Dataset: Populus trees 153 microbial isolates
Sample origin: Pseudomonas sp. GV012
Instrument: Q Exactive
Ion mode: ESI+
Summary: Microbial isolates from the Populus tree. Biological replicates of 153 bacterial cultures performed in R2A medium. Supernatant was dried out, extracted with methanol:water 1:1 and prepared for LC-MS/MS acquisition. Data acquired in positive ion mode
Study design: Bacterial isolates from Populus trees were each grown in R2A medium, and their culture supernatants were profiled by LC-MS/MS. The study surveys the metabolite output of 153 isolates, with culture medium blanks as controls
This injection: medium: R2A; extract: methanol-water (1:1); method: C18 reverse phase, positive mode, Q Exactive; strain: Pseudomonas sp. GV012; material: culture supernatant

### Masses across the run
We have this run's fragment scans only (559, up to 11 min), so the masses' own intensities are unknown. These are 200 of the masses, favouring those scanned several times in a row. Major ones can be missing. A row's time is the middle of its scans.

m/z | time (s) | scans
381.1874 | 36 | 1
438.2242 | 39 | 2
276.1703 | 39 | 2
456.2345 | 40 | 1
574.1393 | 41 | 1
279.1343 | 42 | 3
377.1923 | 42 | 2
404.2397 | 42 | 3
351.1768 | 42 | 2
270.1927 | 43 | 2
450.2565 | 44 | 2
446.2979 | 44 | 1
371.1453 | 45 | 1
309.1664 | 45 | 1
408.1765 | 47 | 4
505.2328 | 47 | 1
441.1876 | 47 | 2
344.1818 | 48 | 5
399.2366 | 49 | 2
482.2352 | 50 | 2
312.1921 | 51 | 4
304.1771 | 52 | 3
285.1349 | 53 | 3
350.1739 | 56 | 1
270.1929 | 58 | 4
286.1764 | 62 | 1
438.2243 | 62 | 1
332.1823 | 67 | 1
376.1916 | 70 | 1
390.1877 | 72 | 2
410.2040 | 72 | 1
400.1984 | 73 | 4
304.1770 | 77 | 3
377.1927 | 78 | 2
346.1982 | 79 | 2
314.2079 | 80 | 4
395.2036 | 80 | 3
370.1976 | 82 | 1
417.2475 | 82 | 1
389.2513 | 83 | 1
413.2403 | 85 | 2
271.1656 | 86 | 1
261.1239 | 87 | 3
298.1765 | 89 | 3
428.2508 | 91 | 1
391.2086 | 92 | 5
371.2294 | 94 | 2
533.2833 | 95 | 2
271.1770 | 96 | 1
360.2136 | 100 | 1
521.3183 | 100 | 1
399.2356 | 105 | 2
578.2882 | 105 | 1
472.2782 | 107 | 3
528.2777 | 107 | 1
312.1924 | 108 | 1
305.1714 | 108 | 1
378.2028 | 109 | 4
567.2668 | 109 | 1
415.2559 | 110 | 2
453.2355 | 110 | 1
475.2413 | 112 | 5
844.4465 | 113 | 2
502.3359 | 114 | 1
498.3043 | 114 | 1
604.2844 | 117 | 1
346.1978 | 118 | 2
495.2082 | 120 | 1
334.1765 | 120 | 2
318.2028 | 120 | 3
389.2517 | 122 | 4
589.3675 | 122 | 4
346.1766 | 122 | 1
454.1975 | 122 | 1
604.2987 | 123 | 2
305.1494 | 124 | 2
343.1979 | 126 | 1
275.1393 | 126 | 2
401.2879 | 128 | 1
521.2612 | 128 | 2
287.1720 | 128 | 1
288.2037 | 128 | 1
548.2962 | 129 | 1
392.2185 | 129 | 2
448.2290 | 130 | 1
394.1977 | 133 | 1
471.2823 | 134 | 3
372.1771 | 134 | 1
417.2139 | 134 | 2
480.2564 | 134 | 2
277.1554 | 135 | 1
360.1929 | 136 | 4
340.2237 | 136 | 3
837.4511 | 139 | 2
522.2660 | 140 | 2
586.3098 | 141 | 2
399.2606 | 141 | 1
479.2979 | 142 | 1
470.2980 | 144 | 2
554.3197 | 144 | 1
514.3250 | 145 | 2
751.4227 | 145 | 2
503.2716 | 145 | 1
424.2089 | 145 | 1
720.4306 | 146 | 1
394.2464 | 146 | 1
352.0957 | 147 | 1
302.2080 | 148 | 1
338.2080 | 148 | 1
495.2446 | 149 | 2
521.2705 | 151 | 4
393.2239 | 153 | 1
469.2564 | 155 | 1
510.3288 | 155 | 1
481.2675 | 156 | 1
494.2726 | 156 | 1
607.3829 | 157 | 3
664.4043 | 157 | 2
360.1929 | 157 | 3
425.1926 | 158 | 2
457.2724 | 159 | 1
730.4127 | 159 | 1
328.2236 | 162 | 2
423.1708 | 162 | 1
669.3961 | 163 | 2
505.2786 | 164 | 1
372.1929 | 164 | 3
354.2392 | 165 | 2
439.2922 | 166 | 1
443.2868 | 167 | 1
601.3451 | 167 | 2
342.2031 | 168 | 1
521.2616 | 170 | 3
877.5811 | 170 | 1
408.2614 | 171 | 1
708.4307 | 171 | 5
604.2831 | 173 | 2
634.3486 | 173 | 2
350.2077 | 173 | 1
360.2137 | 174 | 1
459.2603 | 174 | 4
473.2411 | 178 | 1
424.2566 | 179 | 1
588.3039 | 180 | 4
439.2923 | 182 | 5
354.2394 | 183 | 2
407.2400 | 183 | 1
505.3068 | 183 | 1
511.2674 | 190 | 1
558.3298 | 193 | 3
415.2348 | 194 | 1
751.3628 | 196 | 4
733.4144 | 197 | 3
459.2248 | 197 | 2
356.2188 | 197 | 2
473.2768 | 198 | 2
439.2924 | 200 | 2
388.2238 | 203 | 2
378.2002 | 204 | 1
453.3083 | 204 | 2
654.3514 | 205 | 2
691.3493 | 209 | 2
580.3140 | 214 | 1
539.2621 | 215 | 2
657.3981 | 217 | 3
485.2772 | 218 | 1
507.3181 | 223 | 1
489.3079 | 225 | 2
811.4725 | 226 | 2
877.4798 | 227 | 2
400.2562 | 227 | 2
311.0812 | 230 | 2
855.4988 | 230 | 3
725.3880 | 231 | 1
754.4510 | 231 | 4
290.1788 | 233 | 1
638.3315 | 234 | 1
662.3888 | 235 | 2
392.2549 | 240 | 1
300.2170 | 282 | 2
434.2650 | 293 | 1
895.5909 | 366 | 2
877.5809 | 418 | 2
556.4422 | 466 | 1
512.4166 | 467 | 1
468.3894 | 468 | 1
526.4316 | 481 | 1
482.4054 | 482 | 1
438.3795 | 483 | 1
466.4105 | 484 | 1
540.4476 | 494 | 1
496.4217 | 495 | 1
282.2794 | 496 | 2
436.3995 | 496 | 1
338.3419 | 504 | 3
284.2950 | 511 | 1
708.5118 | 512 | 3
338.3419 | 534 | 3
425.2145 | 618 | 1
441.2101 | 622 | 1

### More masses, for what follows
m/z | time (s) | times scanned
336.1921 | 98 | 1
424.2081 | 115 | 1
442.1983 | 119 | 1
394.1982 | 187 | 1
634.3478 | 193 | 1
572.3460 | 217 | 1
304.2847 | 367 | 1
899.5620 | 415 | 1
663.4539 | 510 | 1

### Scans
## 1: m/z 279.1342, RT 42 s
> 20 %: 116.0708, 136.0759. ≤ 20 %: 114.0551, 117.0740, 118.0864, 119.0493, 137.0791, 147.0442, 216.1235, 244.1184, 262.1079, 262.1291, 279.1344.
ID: [M+H]+ of tyrosyl-proline (C14H18N2O4); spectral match. OC(=O)C1CCCN1C(=O)C(N)Cc1ccc(O)cc1.
Fragment ions: 279.1344 C14H19N2O4+ (precursor); 262.1079 C14H16NO4+ (loss of NH3); 147.0442 C9H7O2+; 136.0759 C8H10NO+ tyrosine immonium; 119.0493 C8H7O+; 116.0708 C5H10NO2+ (piece *N1CCCC1C(=O)O); 114.0551 C5H8NO2+ (piece *N1CCCC1C(=O)O)

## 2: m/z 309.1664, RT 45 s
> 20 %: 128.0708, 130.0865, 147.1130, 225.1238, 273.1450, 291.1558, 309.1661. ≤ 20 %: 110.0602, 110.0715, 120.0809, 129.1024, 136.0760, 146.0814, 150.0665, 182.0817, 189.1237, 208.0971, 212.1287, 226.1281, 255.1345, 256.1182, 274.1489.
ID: Formula C12H24N2O7, ion [M+H]+. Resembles fructosyl-lysine (NC(CCCCNCC(=O)C(O)C(O)C(O)CO)C(=O)O) but not peak for peak; possibly an isomer.
Fragment ions: 309.1661 C12H25N2O7+ (precursor); 291.1558 C12H23N2O6+ (loss of H2O); 273.1450 C12H21N2O5+ (loss of 2 H2O); 256.1182 C12H18NO5+ (loss of 2 H2O + NH3); 255.1345 C12H19N2O4+ (loss of 3 H2O); 225.1238 C11H17N2O3+; 212.1287 C11H18NO3+; 147.1130 C6H15N2O2+; 146.0814 C6H12NO3+; 130.0865 C6H12NO2+; 128.0708 C6H10NO2+; 110.0602 C6H8NO+

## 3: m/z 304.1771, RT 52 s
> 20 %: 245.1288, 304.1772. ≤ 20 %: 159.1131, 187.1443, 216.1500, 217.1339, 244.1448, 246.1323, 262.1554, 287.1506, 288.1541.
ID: [M+H]+ of C15H21N5O2; a weak lead is N=C(N)NCCCC1NC(=O)C(Cc2ccccc2)NC1=O or something close to it. Confidence 0.65.
Fragment ions: 304.1772 C15H22N5O2+ (precursor); 287.1506 C15H19N4O2+ (loss of NH3); 245.1288 C14H17N2O2+ (loss of CH5N3); 244.1448 C14H18N3O+ (loss of CH4N2O); 217.1339 C13H17N2O+ (loss of C2H5N3O); 187.1443 C9H19N2O2+

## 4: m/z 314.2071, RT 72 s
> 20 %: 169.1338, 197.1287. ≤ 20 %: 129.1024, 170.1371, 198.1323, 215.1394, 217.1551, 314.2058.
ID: [M+H]+ of C15H27N3O4; probably Pro-Val-Val, CC(C)C(NC(=O)C(NC(=O)C1CCCN1)C(C)C)C(=O)O or a near isomer. Confidence 0.79. Likely class: Polypeptides.
Fragment ions: 314.2058 C15H28N3O4+ (precursor); 217.1551 C10H21N2O3+ (loss of C5H7NO); 215.1394 C10H19N2O3+ (loss of C5H9NO); 197.1287 C10H17N2O2+; 169.1338 C9H17N2O+

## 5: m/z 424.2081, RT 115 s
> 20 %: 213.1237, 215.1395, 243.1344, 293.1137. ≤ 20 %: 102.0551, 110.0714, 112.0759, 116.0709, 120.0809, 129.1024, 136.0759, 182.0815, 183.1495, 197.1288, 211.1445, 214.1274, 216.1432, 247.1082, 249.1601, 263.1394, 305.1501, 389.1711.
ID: [M+H]+ of C20H29N3O7; a weak lead is Ile-Tyr-Glu, CCC(C)C(N)C(=O)NC(Cc1ccc(O)cc1)C(=O)NC(CCC(=O)O)C(=O)O or something close to it. Confidence 0.52.
Fragment ions: 389.1711 C20H25N2O6+ (loss of H2O + NH3); 305.1501 C16H21N2O4+; 293.1137 C14H17N2O5+; 263.1394 C14H19N2O3+; 249.1601 C14H21N2O2+; 247.1082 C13H15N2O3+; 243.1344 C11H19N2O4+; 215.1395 C10H19N2O3+; 213.1237 C10H17N2O3+; 211.1445 C11H19N2O2+; 197.1288 C10H17N2O2+; 183.1495 C10H19N2O+; 182.0815 C9H12NO3+; 136.0759 C8H10NO+; 116.0709 C5H10NO2+; 112.0759 C6H10NO+; 110.0714 C5H8N3+

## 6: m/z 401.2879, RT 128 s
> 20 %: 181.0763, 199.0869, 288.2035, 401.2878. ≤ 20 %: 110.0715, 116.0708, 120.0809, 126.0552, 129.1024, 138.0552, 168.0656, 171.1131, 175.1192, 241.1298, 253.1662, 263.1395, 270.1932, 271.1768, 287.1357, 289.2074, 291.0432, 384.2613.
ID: [M+H]+ of C18H36N6O4; probably IIR, CCC(C)C(N)C(=O)NC(C(=O)NC(CCCN=C(N)N)C(=O)O)C(C)CC or a near isomer. Confidence 0.75. Likely class: Polypeptides.
Fragment ions: 401.2878 C18H37N6O4+ (precursor); 384.2613 C18H34N5O4+ (loss of NH3); 288.2035 C12H26N5O3+; 271.1768 C12H23N4O3+; 270.1932 C12H24N5O2+; 253.1662 C12H21N4O2+; 241.1298 C10H17N4O3+; 199.0869 C12H11N2O+; 181.0763 C12H9N2+; 175.1192 C6H15N4O2+; 171.1131 C8H15N2O2+; 168.0656 C8H10NO3+; 138.0552 C7H8NO2+; 126.0552 C6H8NO2+; 116.0708 C5H10NO2+; 110.0715 C5H8N3+

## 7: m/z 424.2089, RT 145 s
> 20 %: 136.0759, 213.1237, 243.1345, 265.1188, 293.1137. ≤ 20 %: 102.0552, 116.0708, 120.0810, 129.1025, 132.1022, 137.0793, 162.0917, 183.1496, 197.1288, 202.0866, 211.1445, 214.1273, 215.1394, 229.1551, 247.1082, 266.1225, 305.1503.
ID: [M+H]+ of C20H29N3O7; a weak lead is Tyr-Leu-Glu, CC(C)CC(NC(=O)C(N)Cc1ccc(O)cc1)C(=O)NC(CCC(=O)O)C(=O)O or something close to it. Confidence 0.51.
Fragment ions: 305.1503 C16H21N2O4+; 293.1137 C14H17N2O5+; 265.1188 C13H17N2O4+; 247.1082 C13H15N2O3+; 243.1345 C11H19N2O4+; 229.1551 C11H21N2O3+; 215.1394 C10H19N2O3+; 213.1237 C10H17N2O3+; 211.1445 C11H19N2O2+; 202.0866 C12H12NO2+; 197.1288 C10H17N2O2+; 183.1496 C10H19N2O+; 162.0917 C10H12NO+; 136.0759 C8H10NO+; 132.1022 C6H14NO2+; 116.0708 C5H10NO2+; 102.0552 C4H8NO2+

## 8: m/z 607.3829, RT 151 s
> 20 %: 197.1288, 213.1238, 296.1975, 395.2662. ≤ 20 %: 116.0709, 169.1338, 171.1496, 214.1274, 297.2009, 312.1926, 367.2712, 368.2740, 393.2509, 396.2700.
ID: [M+H]+ of C30H50N6O7; a weak lead is CC(C)C(NC(=O)C1CCCN1)C(=O)NC(C(=O)NC(C(=O)N1CCCC1C(=O)N1CCCC1C(=O)O)C(C)C)C(C)C or something close to it. Confidence 0.65.
Fragment ions: 395.2662 C20H35N4O4+; 367.2712 C19H35N4O3+; 296.1975 C15H26N3O3+; 213.1238 C10H17N2O3+; 197.1288 C10H17N2O2+; 169.1338 C9H17N2O+; 116.0709 C5H10NO2+

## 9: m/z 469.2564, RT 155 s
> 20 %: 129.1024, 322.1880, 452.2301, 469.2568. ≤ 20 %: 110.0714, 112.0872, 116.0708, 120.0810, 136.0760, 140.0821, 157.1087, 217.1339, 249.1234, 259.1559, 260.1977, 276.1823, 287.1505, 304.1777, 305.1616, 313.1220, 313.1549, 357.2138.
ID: [M+H]+ of C24H32N6O4; a weak lead is Arg-Phe-Phe, NC(N)=NCCCC(N)C(=O)NC(Cc1ccccc1)C(=O)NC(Cc1ccccc1)C(=O)O or something close to it. Confidence 0.52. Likely class: Polypeptides.
Fragment ions: 469.2568 C24H33N6O4+ (precursor); 452.2301 C24H30N5O4+ (loss of NH3); 322.1880 C15H24N5O3+; 313.1549 C18H21N2O3+; 305.1616 C15H21N4O3+; 304.1777 C15H22N5O2+; 287.1505 C15H19N4O2+; 276.1823 C14H22N5O+; 260.1977 C12H26N3O3+; 259.1559 C14H19N4O+; 249.1234 C13H17N2O3+; 217.1339 C13H17N2O+; 157.1087 C6H13N4O+; 140.0821 C6H10N3O+; 136.0760 C8H10NO+; 116.0708 C5H10NO2+; 112.0872 C5H10N3+; 110.0714 C5H8N3+
Candidates for C24H32N6O4 [M+H]+, with the chance of each: Arg-Phe-Phe, NC(N)=NCCCC(N)C(=O)NC(Cc1ccccc1)C(=O)NC(Cc1ccccc1)C(=O)O: 0.39; Phe-Arg-Phe, NC(N)=NCCCC(NC(=O)C(N)Cc1ccccc1)C(=O)NC(Cc1ccccc1)C(=O)O: 0.05; something else: 0.56

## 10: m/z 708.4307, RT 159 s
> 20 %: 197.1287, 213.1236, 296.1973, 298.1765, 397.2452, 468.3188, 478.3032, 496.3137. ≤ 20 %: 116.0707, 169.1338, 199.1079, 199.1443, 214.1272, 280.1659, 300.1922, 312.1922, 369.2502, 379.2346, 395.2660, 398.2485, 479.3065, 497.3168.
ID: [M+H]+ of C34H57N7O9; probably CC(C)C(NC(=O)C(NC(=O)C1CCCN1C(=O)C(N)C(C)O)C(C)C)C(=O)NC(C(=O)N1CCCC1C(=O)N1CCCC1C(=O)O)C(C)C or a near isomer. Confidence 0.80.
Fragment ions: 496.3137 C24H42N5O6+; 395.2660 C20H35N4O4+; 379.2346 C19H31N4O4+; 369.2502 C18H33N4O4+; 296.1973 C15H26N3O3+; 280.1659 C14H22N3O3+; 213.1236 C10H17N2O3+; 199.1443 C10H19N2O2+; 199.1079 C9H15N2O3+; 197.1287 C10H17N2O2+; 169.1338 C9H17N2O+; 116.0707 C5H10NO2+

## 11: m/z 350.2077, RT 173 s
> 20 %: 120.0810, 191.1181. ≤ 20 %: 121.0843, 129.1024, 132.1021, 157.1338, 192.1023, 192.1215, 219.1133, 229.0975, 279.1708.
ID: [M+H]+ of C18H27N3O4; a weak lead is Ala-Phe-Leu, CC(C)CC(NC(=O)C(Cc1ccccc1)NC(=O)C(C)N)C(=O)O or something close to it. Confidence 0.51.
Fragment ions: 279.1708 C15H23N2O3+ (loss of C3H5NO); 219.1133 C12H15N2O2+; 192.1023 C11H14NO2+; 191.1181 C11H15N2O+; 132.1021 C6H14NO2+
Candidates for C18H27N3O4 [M+H]+, with the chance of each: Ala-Phe-Leu, CC(C)CC(NC(=O)C(Cc1ccccc1)NC(=O)C(C)N)C(=O)O: 0.11; Ala-Phe-Ile, CCC(C)C(NC(=O)C(Cc1ccccc1)NC(=O)C(C)N)C(=O)O: 0.06; something else: 0.83

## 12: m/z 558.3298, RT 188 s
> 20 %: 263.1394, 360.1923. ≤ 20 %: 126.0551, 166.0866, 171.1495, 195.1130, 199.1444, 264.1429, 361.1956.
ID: [M+H]+ of C29H43N5O6; probably CC(C)C(N)C(=O)NC(C(=O)N1CCCC1C(=O)N1CCCC1C(=O)NC(Cc1ccccc1)C(=O)O)C(C)C or a near isomer. Confidence 0.78.
Fragment ions: 360.1923 C19H26N3O4+; 263.1394 C14H19N2O3+; 195.1130 C10H15N2O2+

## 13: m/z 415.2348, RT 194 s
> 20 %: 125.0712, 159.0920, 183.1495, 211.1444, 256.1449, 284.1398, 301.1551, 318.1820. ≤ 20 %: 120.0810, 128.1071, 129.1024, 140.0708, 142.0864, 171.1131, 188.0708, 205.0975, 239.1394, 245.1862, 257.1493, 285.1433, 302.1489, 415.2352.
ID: [M+H]+ of C22H30N4O4; a weak lead is CCC(C)C(NC(=O)C(Cc1c[nH]c2ccccc12)NC(=O)C1CCCN1)C(=O)O or something close to it. Confidence 0.51.
Fragment ions: 415.2352 C22H31N4O4+ (precursor); 318.1820 C17H24N3O3+ (loss of C5H7NO); 301.1551 C17H21N2O3+; 284.1398 C16H18N3O2+; 256.1449 C15H18N3O+; 245.1862 C12H25N2O3+; 239.1394 C12H19N2O3+; 211.1444 C11H19N2O2+; 205.0975 C11H13N2O2+; 188.0708 C11H10NO2+; 183.1495 C10H19N2O+; 171.1131 C8H15N2O2+; 159.0920 C10H11N2+; 142.0864 C7H12NO2+; 140.0708 C7H10NO2+; 128.1071 C7H14NO+; 125.0712 C6H9N2O+

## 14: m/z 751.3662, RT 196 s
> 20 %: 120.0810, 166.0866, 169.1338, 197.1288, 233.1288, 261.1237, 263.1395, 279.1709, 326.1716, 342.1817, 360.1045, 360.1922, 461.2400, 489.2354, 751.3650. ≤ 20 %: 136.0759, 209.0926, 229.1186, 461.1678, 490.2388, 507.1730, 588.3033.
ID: [M+H]+ of C38H50N6O10; probably CC(C)C(NC(=O)C1CCCN1C(=O)C(N)Cc1ccc(O)cc1)C(=O)NC(CCC(=O)O)C(=O)N1CCCC1C(=O)NC(Cc1ccccc1)C(=O)O or a near isomer. Confidence 0.77.
Fragment ions: 751.3650 C38H51N6O10+ (precursor); 588.3033 C29H42N5O8+; 507.1730 C22H27N4O10+; 489.2354 C24H33N4O7+; 461.1678 C21H25N4O8+; 360.1922 C19H26N3O4+; 360.1045 C13H18N3O9+; 342.1817 C19H24N3O3+; 326.1716 C15H24N3O5+; 279.1709 C15H23N2O3+; 263.1395 C14H19N2O3+; 261.1237 C14H17N2O3+; 233.1288 C13H17N2O2+; 229.1186 C10H17N2O4+; 209.0926 C10H13N2O3+; 197.1288 C10H17N2O2+; 169.1338 C9H17N2O+; 166.0866 C9H12NO2+; 136.0759 C8H10NO+

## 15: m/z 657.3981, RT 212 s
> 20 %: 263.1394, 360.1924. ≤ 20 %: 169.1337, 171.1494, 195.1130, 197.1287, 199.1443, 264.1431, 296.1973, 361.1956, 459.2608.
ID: [M+H]+ of C34H52N6O7; probably CC(C)C(N)C(=O)NC(C(=O)NC(C(=O)N1CCCC1C(=O)N1CCCC1C(=O)NC(Cc1ccccc1)C(=O)O)C(C)C)C(C)C or a near isomer. Confidence 0.72. Likely class: Polypeptides.
Fragment ions: 360.1924 C19H26N3O4+; 263.1394 C14H19N2O3+; 199.1443 C10H19N2O2+; 197.1287 C10H17N2O2+

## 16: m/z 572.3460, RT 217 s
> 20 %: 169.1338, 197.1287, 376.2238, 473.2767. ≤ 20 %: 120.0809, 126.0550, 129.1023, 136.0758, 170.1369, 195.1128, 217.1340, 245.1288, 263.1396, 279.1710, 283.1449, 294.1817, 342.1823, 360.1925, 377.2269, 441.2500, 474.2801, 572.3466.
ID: [M+H]+ of C30H45N5O6; a weak lead is CC(C)CC(NC(=O)C(Cc1ccccc1)NC(=O)C1CCCN1C(=O)C1CCCN1C(=O)C(N)C(C)C)C(=O)O or something close to it. Confidence 0.55.
Fragment ions: 572.3466 C30H46N5O6+ (precursor); 473.2767 C25H37N4O5+ (loss of C5H9NO); 376.2238 C20H30N3O4+; 360.1925 C19H26N3O4+; 342.1823 C19H24N3O3+; 294.1817 C15H24N3O3+; 279.1710 C15H23N2O3+; 245.1288 C14H17N2O2+; 217.1340 C13H17N2O+; 197.1287 C10H17N2O2+; 169.1338 C9H17N2O+; 126.0550 C6H8NO2+

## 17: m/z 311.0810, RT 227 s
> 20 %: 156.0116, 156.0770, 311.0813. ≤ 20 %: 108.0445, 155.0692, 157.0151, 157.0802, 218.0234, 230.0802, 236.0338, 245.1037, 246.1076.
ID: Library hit: Sulfadimethoxine; C12H14N4O4S; [M+H]+; COc1cc(NS(=O)(=O)c2ccc(N)cc2)nc(OC)n1.
Fragment ions: 311.0813 C12H15N4O4S+ (precursor); 245.1037 C12H13N4O2+ (loss of H2O2S); 218.0234 C6H8N3O4S+ (piece *S(=O)(=O)Nc1cc(OC)nc(OC)n1); 156.0770 C6H10N3O2+ (piece *Nc1cc(OC)nc(OC)n1); 156.0116 C6H6NO2S+ (piece *S(=O)(=O)c1ccc(N)cc1); 108.0445 C6H6NO+

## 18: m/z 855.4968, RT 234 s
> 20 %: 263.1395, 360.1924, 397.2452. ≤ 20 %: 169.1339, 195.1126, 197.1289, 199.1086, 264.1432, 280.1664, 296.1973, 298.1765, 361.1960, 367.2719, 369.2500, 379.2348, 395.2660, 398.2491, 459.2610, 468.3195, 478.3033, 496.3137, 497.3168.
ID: [M+H]+ of C43H66N8O10; a weak lead is CC(C)C(NC(=O)C(NC(=O)C1CCCN1C(=O)C(N)C(C)O)C(C)C)C(=O)NC(C(=O)N1CCCC1C(=O)N1CCCC1C(=O)NC(Cc1ccccc1)C(=O)O)C(C)C or something close to it. Confidence 0.63.
Fragment ions: 468.3195 C23H42N5O5+; 298.1765 C14H24N3O4+; 296.1973 C15H26N3O3+; 263.1395 C14H19N2O3+; 197.1289 C10H17N2O2+; 169.1339 C9H17N2O+

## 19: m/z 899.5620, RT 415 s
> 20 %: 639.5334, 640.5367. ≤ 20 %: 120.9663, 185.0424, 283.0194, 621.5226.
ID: Tentatively the lipid PI 37:2 (C46H85O13P, [M+Na]+). Confidence 0.62.
Fragment ions: 283.0194 C6H13NaO9P+; 185.0424 C6H10NaO5+

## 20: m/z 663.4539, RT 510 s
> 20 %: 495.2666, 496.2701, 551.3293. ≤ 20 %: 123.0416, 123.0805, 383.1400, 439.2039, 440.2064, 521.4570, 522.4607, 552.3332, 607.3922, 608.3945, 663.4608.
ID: [M+H]+ of C42H63O4P, probably Tris(2,4-di-tert-butylphenyl)phosphate, CC(C)(C)c1ccc(OP(=O)(Oc2ccc(C(C)(C)C)cc2C(C)(C)C)Oc2ccc(C(C)(C)C)cc2C(C)(C)C)c(C(C)(C)C)c1. Confidence 0.83.
Fragment ions: 663.4608 C42H64O4P+ (precursor); 607.3922 C38H56O4P+ (loss of C4H8); 551.3293 C34H48O4P+; 495.2666 C30H40O4P+; 439.2039 C26H32O4P+
Candidates for C42H63O4P [M+H]+, with the chance of each: Tris(2,4-di-tert-butylphenyl)phosphate, CC(C)(C)c1ccc(OP(=O)(Oc2ccc(C(C)(C)C)cc2C(C)(C)C)Oc2ccc(C(C)(C)C)cc2C(C)(C)C)c(C(C)(C)C)c1: 0.83; something else: 0.17

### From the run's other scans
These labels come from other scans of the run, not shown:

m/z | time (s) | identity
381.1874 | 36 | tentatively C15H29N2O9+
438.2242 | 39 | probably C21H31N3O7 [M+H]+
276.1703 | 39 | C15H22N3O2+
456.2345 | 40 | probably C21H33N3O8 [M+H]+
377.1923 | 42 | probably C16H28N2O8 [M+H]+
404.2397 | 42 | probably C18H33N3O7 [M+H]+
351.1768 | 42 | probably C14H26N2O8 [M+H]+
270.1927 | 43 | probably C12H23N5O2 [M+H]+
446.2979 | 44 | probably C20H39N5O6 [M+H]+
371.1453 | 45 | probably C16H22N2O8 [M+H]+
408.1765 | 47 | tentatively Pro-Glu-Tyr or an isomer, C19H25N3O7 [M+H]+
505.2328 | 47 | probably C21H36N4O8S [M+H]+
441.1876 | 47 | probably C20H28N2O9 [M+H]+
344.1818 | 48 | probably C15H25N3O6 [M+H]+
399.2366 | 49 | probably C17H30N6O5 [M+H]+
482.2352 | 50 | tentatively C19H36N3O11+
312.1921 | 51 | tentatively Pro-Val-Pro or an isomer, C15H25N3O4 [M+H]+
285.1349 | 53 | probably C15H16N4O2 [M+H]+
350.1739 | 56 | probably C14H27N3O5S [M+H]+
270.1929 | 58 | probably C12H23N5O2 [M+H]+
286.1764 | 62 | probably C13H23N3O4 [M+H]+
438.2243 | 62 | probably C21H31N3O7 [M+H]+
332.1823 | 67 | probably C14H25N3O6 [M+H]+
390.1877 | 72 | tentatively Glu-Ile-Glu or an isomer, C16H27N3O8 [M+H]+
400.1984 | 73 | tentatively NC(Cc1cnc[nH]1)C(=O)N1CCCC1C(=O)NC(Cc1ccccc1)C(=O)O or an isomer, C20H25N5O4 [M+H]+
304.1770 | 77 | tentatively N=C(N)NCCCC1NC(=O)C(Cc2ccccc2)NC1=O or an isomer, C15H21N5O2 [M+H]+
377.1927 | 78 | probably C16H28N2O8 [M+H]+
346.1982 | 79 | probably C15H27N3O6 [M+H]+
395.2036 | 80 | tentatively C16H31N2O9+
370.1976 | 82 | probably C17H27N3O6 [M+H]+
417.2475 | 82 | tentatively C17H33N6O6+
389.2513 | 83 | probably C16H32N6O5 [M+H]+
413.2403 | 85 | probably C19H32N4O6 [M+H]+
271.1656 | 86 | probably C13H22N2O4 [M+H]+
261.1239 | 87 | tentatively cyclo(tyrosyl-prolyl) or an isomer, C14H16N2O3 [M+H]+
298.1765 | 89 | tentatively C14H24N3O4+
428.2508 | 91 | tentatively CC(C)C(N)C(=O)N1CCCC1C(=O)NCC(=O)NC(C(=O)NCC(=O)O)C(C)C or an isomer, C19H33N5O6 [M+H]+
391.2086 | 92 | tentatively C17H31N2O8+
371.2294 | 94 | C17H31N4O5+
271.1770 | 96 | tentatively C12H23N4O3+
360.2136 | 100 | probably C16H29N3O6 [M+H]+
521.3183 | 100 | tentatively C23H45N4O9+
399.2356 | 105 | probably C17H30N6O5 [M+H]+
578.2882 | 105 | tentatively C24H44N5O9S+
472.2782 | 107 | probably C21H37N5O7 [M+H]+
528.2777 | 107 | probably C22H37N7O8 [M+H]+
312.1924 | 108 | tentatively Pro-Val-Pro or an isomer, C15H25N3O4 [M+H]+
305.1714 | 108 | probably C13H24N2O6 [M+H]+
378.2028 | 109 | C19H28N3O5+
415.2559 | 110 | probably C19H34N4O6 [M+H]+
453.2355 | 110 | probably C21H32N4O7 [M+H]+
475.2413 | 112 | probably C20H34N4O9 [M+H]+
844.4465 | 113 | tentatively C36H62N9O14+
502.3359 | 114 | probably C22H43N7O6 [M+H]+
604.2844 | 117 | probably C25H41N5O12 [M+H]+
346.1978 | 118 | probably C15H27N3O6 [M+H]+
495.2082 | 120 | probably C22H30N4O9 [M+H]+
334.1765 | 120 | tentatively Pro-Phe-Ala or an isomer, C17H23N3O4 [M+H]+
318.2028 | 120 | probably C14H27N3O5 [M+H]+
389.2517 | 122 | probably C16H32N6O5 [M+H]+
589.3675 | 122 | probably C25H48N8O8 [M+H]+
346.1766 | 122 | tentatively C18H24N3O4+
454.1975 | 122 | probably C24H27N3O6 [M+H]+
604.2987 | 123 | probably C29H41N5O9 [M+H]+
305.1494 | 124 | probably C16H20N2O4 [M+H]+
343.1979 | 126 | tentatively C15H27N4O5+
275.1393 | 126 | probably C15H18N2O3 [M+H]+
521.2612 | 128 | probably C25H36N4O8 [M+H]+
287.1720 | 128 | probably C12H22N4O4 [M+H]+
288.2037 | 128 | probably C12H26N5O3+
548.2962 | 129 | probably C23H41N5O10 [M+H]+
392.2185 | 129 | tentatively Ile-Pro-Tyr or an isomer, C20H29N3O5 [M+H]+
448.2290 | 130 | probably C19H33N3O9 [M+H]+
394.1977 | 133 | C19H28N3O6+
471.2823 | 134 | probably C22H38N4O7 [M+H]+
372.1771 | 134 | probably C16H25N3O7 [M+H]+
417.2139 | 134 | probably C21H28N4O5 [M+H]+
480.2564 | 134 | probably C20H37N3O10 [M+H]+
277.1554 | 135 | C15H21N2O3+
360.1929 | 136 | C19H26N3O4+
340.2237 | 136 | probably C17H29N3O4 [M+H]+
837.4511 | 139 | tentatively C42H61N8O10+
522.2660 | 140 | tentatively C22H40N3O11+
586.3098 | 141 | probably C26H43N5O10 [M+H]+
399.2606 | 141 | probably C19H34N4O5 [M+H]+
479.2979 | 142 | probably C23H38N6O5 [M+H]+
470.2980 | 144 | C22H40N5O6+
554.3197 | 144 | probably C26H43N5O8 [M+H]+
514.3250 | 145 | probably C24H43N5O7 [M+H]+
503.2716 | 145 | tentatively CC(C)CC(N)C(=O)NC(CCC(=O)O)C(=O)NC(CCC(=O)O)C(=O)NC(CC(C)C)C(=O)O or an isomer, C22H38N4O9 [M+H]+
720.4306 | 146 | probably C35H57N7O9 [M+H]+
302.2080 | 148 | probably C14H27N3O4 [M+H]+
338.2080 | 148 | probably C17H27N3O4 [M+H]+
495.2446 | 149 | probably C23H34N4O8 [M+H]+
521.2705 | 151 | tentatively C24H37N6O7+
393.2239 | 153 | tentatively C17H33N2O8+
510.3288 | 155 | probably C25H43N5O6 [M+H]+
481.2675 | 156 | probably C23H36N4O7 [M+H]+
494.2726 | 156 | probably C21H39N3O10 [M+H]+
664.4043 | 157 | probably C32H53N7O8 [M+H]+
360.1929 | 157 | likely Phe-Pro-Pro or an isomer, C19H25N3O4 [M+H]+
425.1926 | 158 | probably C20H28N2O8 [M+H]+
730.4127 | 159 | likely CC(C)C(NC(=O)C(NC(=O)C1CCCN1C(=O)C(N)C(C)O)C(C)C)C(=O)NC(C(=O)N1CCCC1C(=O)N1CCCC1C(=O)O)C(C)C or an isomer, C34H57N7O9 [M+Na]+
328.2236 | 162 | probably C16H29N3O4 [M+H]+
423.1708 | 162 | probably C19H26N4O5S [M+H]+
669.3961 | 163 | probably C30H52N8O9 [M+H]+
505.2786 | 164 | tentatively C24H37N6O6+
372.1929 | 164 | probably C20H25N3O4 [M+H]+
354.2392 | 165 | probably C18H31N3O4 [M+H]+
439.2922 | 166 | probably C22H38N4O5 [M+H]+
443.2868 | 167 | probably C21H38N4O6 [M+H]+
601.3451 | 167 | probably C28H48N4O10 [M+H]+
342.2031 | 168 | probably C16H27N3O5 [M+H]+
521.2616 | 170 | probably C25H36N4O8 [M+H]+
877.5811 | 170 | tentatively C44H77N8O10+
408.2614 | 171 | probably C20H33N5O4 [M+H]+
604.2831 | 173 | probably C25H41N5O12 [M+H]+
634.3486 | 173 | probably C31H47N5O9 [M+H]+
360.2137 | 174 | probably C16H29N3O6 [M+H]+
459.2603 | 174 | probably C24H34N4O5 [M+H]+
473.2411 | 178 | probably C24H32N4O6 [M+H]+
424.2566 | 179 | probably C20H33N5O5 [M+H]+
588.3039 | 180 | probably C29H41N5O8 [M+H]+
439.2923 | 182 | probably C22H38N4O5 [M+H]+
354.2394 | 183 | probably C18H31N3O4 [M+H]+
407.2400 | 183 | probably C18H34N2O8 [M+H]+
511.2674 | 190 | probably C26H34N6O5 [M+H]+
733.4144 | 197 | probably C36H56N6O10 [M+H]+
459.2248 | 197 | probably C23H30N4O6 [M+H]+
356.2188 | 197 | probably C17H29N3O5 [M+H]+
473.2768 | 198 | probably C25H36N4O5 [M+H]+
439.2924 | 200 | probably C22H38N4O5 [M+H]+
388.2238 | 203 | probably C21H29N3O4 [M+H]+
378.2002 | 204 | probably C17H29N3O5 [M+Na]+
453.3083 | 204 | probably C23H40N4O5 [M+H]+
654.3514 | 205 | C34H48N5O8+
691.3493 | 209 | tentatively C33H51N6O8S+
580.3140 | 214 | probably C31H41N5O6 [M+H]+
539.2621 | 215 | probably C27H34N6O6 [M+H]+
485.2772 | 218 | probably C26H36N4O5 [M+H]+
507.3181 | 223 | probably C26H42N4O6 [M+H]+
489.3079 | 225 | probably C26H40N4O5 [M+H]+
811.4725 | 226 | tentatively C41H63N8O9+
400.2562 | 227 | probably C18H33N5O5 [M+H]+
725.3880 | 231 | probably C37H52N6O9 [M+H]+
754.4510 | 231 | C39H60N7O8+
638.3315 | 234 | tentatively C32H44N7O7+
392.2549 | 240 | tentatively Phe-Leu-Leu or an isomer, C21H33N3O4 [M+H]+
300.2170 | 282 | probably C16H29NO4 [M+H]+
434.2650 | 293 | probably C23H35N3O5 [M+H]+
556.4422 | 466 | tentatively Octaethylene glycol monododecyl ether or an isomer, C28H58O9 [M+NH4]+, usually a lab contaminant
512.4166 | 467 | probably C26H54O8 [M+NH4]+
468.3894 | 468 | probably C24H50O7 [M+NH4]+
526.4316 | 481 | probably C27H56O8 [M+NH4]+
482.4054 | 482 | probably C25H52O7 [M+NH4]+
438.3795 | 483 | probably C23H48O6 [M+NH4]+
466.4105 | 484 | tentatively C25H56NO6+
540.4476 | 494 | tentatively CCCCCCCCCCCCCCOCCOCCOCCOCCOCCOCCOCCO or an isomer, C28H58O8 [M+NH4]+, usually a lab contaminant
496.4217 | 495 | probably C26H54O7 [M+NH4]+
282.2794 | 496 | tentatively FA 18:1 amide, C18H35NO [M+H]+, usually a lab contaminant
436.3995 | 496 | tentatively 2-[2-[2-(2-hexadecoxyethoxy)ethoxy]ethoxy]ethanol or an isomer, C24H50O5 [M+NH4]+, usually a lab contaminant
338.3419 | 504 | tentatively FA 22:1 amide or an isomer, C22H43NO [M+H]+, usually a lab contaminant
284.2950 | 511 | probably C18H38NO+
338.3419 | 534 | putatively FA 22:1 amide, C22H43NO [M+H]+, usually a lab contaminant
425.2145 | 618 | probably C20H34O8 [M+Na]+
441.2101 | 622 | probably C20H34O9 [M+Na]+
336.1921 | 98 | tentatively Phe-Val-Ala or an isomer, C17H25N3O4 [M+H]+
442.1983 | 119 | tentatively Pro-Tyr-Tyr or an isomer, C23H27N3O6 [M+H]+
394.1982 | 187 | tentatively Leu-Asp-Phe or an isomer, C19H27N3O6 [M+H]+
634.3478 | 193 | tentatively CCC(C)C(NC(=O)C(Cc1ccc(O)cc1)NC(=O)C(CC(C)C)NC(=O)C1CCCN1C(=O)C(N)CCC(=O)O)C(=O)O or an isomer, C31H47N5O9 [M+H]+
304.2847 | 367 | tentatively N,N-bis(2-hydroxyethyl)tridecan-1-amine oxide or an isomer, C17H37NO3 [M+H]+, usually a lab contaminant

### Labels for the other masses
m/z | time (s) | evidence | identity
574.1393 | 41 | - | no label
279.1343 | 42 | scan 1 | putatively tyrosyl-proline, C14H18N2O4 [M+H]+
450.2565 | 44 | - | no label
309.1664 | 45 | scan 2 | tentatively fructosyl-lysine or an isomer, C12H24N2O7 [M+H]+
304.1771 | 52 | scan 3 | tentatively N=C(N)NCCCC1NC(=O)C(Cc2ccccc2)NC1=O or an isomer, C15H21N5O2 [M+H]+
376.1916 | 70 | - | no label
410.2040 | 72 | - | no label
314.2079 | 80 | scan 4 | likely Pro-Val-Val or an isomer, C15H27N3O4 [M+H]+
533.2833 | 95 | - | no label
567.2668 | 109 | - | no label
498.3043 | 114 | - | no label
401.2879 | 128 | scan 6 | likely IIR or an isomer, C18H36N6O4 [M+H]+
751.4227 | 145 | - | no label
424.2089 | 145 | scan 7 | tentatively Tyr-Leu-Glu or an isomer, C20H29N3O7 [M+H]+
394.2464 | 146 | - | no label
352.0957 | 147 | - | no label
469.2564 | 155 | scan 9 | tentatively Arg-Phe-Phe or an isomer, C24H32N6O4 [M+H]+
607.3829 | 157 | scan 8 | tentatively CC(C)C(NC(=O)C1CCCN1)C(=O)NC(C(=O)NC(C(=O)N1CCCC1C(=O)N1CCCC1C(=O)O)C(C)C)C(C)C or an isomer, C30H50N6O7 [M+H]+
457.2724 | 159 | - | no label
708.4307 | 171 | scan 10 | likely CC(C)C(NC(=O)C(NC(=O)C1CCCN1C(=O)C(N)C(C)O)C(C)C)C(=O)NC(C(=O)N1CCCC1C(=O)N1CCCC1C(=O)O)C(C)C or an isomer, C34H57N7O9 [M+H]+
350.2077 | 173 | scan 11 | tentatively Ala-Phe-Leu or an isomer, C18H27N3O4 [M+H]+
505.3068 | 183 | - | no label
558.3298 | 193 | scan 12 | likely CC(C)C(N)C(=O)NC(C(=O)N1CCCC1C(=O)N1CCCC1C(=O)NC(Cc1ccccc1)C(=O)O)C(C)C or an isomer, C29H43N5O6 [M+H]+
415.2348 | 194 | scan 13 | tentatively CCC(C)C(NC(=O)C(Cc1c[nH]c2ccccc12)NC(=O)C1CCCN1)C(=O)O or an isomer, C22H30N4O4 [M+H]+
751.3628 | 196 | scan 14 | likely CC(C)C(NC(=O)C1CCCN1C(=O)C(N)Cc1ccc(O)cc1)C(=O)NC(CCC(=O)O)C(=O)N1CCCC1C(=O)NC(Cc1ccccc1)C(=O)O or an isomer, C38H50N6O10 [M+H]+
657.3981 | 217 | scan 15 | likely CC(C)C(N)C(=O)NC(C(=O)NC(C(=O)N1CCCC1C(=O)N1CCCC1C(=O)NC(Cc1ccccc1)C(=O)O)C(C)C)C(C)C or an isomer, C34H52N6O7 [M+H]+
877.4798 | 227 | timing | probably [M+Na]+ of the molecule that gives 855.4988 (C43H66N8O10)
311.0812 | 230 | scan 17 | putatively Sulfadimethoxine, C12H14N4O4S [M+H]+, often an added standard
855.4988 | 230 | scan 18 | tentatively CC(C)C(NC(=O)C(NC(=O)C1CCCN1C(=O)C(N)C(C)O)C(C)C)C(=O)NC(C(=O)N1CCCC1C(=O)N1CCCC1C(=O)NC(Cc1ccccc1)C(=O)O)C(C)C or an isomer, C43H66N8O10 [M+H]+
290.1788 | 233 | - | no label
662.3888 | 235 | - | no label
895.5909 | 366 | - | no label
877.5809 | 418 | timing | probably [M+H]+ of the molecule that gives 899.5620 (tentatively PI 37:2)
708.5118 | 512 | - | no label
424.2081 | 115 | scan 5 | tentatively Ile-Tyr-Glu or an isomer, C20H29N3O7 [M+H]+
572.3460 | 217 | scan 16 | tentatively CC(C)CC(NC(=O)C(Cc1ccccc1)NC(=O)C1CCCN1C(=O)C1CCCN1C(=O)C(N)C(C)C)C(=O)O or an isomer, C30H45N5O6 [M+H]+
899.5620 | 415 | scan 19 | tentatively PI 37:2, C46H85O13P [M+Na]+
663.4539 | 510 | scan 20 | likely Tris(2,4-di-tert-butylphenyl)phosphate, C42H63O4P [M+H]+, usually a lab contaminant

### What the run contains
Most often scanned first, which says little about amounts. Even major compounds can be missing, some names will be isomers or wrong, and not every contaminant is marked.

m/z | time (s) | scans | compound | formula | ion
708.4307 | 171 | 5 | likely CC(C)C(NC(=O)C(NC(=O)C1CCCN1C(=O)C(N)C(C)O)C(C)C)C(=O)NC(C(=O)N1CCCC1C(=O)N1CCCC1C(=O)O)C(C)C or an isomer | C34H57N7O9 | [M+H]+
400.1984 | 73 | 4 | tentatively NC(Cc1cnc[nH]1)C(=O)N1CCCC1C(=O)NC(Cc1ccccc1)C(=O)O or an isomer | C20H25N5O4 | [M+H]+
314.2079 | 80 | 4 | likely Pro-Val-Val or an isomer | C15H27N3O4 | [M+H]+
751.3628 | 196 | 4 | likely CC(C)C(NC(=O)C1CCCN1C(=O)C(N)Cc1ccc(O)cc1)C(=O)NC(CCC(=O)O)C(=O)N1CCCC1C(=O)NC(Cc1ccccc1)C(=O)O or an isomer | C38H50N6O10 | [M+H]+
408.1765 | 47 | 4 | tentatively Pro-Glu-Tyr or an isomer | C19H25N3O7 | [M+H]+
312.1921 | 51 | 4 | tentatively Pro-Val-Pro or an isomer | C15H25N3O4 | [M+H]+
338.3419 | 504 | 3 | tentatively FA 22:1 amide or an isomer, usually a lab contaminant | C22H43NO | [M+H]+
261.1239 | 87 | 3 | tentatively cyclo(tyrosyl-prolyl) or an isomer | C14H16N2O3 | [M+H]+
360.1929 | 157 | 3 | likely Phe-Pro-Pro or an isomer | C19H25N3O4 | [M+H]+
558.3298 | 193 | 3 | likely CC(C)C(N)C(=O)NC(C(=O)N1CCCC1C(=O)N1CCCC1C(=O)NC(Cc1ccccc1)C(=O)O)C(C)C or an isomer | C29H43N5O6 | [M+H]+
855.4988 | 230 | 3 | tentatively CC(C)C(NC(=O)C(NC(=O)C1CCCN1C(=O)C(N)C(C)O)C(C)C)C(=O)NC(C(=O)N1CCCC1C(=O)N1CCCC1C(=O)NC(Cc1ccccc1)C(=O)O)C(C)C or an isomer | C43H66N8O10 | [M+H]+
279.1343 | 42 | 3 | putatively tyrosyl-proline | C14H18N2O4 | [M+H]+
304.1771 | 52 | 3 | tentatively N=C(N)NCCCC1NC(=O)C(Cc2ccccc2)NC1=O or an isomer | C15H21N5O2 | [M+H]+
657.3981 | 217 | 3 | likely CC(C)C(N)C(=O)NC(C(=O)NC(C(=O)N1CCCC1C(=O)N1CCCC1C(=O)NC(Cc1ccccc1)C(=O)O)C(C)C)C(C)C or an isomer | C34H52N6O7 | [M+H]+
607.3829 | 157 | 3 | tentatively CC(C)C(NC(=O)C1CCCN1)C(=O)NC(C(=O)NC(C(=O)N1CCCC1C(=O)N1CCCC1C(=O)O)C(C)C)C(C)C or an isomer | C30H50N6O7 | [M+H]+
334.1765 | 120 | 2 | tentatively Pro-Phe-Ala or an isomer | C17H23N3O4 | [M+H]+
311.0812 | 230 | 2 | putatively Sulfadimethoxine, often an added standard | C12H14N4O4S | [M+H]+
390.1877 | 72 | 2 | tentatively Glu-Ile-Glu or an isomer | C16H27N3O8 | [M+H]+
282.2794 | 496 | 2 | tentatively FA 18:1 amide, usually a lab contaminant | C18H35NO | [M+H]+
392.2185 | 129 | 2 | tentatively Ile-Pro-Tyr or an isomer | C20H29N3O5 | [M+H]+
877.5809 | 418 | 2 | tentatively PI 37:2 | C46H85O13P | probably [M+H]+
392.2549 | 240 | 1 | tentatively Phe-Leu-Leu or an isomer | C21H33N3O4 | [M+H]+
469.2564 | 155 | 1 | tentatively Arg-Phe-Phe or an isomer | C24H32N6O4 | [M+H]+
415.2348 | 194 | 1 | tentatively CCC(C)C(NC(=O)C(Cc1c[nH]c2ccccc12)NC(=O)C1CCCN1)C(=O)O or an isomer | C22H30N4O4 | [M+H]+
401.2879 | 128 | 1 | likely IIR or an isomer | C18H36N6O4 | [M+H]+
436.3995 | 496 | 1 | tentatively 2-[2-[2-(2-hexadecoxyethoxy)ethoxy]ethoxy]ethanol or an isomer, usually a lab contaminant | C24H50O5 | [M+NH4]+
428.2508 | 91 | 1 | tentatively CC(C)C(N)C(=O)N1CCCC1C(=O)NCC(=O)NC(C(=O)NCC(=O)O)C(C)C or an isomer | C19H33N5O6 | [M+H]+
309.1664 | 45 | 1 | tentatively fructosyl-lysine or an isomer | C12H24N2O7 | [M+H]+
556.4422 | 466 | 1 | tentatively Octaethylene glycol monododecyl ether or an isomer, usually a lab contaminant | C28H58O9 | [M+NH4]+
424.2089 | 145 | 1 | tentatively Tyr-Leu-Glu or an isomer | C20H29N3O7 | [M+H]+
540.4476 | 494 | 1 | tentatively CCCCCCCCCCCCCCOCCOCCOCCOCCOCCOCCOCCO or an isomer, usually a lab contaminant | C28H58O8 | [M+NH4]+
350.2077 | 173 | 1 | tentatively Ala-Phe-Leu or an isomer | C18H27N3O4 | [M+H]+
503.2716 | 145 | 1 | tentatively CC(C)CC(N)C(=O)NC(CCC(=O)O)C(=O)NC(CCC(=O)O)C(=O)NC(CC(C)C)C(=O)O or an isomer | C22H38N4O9 | [M+H]+
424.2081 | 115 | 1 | tentatively Ile-Tyr-Glu or an isomer | C20H29N3O7 | [M+H]+
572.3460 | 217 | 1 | tentatively CC(C)CC(NC(=O)C(Cc1ccccc1)NC(=O)C1CCCN1C(=O)C1CCCN1C(=O)C(N)C(C)C)C(=O)O or an isomer | C30H45N5O6 | [M+H]+
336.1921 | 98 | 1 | tentatively Phe-Val-Ala or an isomer | C17H25N3O4 | [M+H]+
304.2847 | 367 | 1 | tentatively N,N-bis(2-hydroxyethyl)tridecan-1-amine oxide or an isomer, usually a lab contaminant | C17H37NO3 | [M+H]+
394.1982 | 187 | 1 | tentatively Leu-Asp-Phe or an isomer | C19H27N3O6 | [M+H]+
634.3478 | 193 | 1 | tentatively CCC(C)C(NC(=O)C(Cc1ccc(O)cc1)NC(=O)C(CC(C)C)NC(=O)C1CCCN1C(=O)C(N)CCC(=O)O)C(=O)O or an isomer | C31H47N5O9 | [M+H]+
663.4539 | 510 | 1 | likely Tris(2,4-di-tert-butylphenyl)phosphate, usually a lab contaminant | C42H63O4P | [M+H]+
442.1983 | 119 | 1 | tentatively Pro-Tyr-Tyr or an isomer | C23H27N3O6 | [M+H]+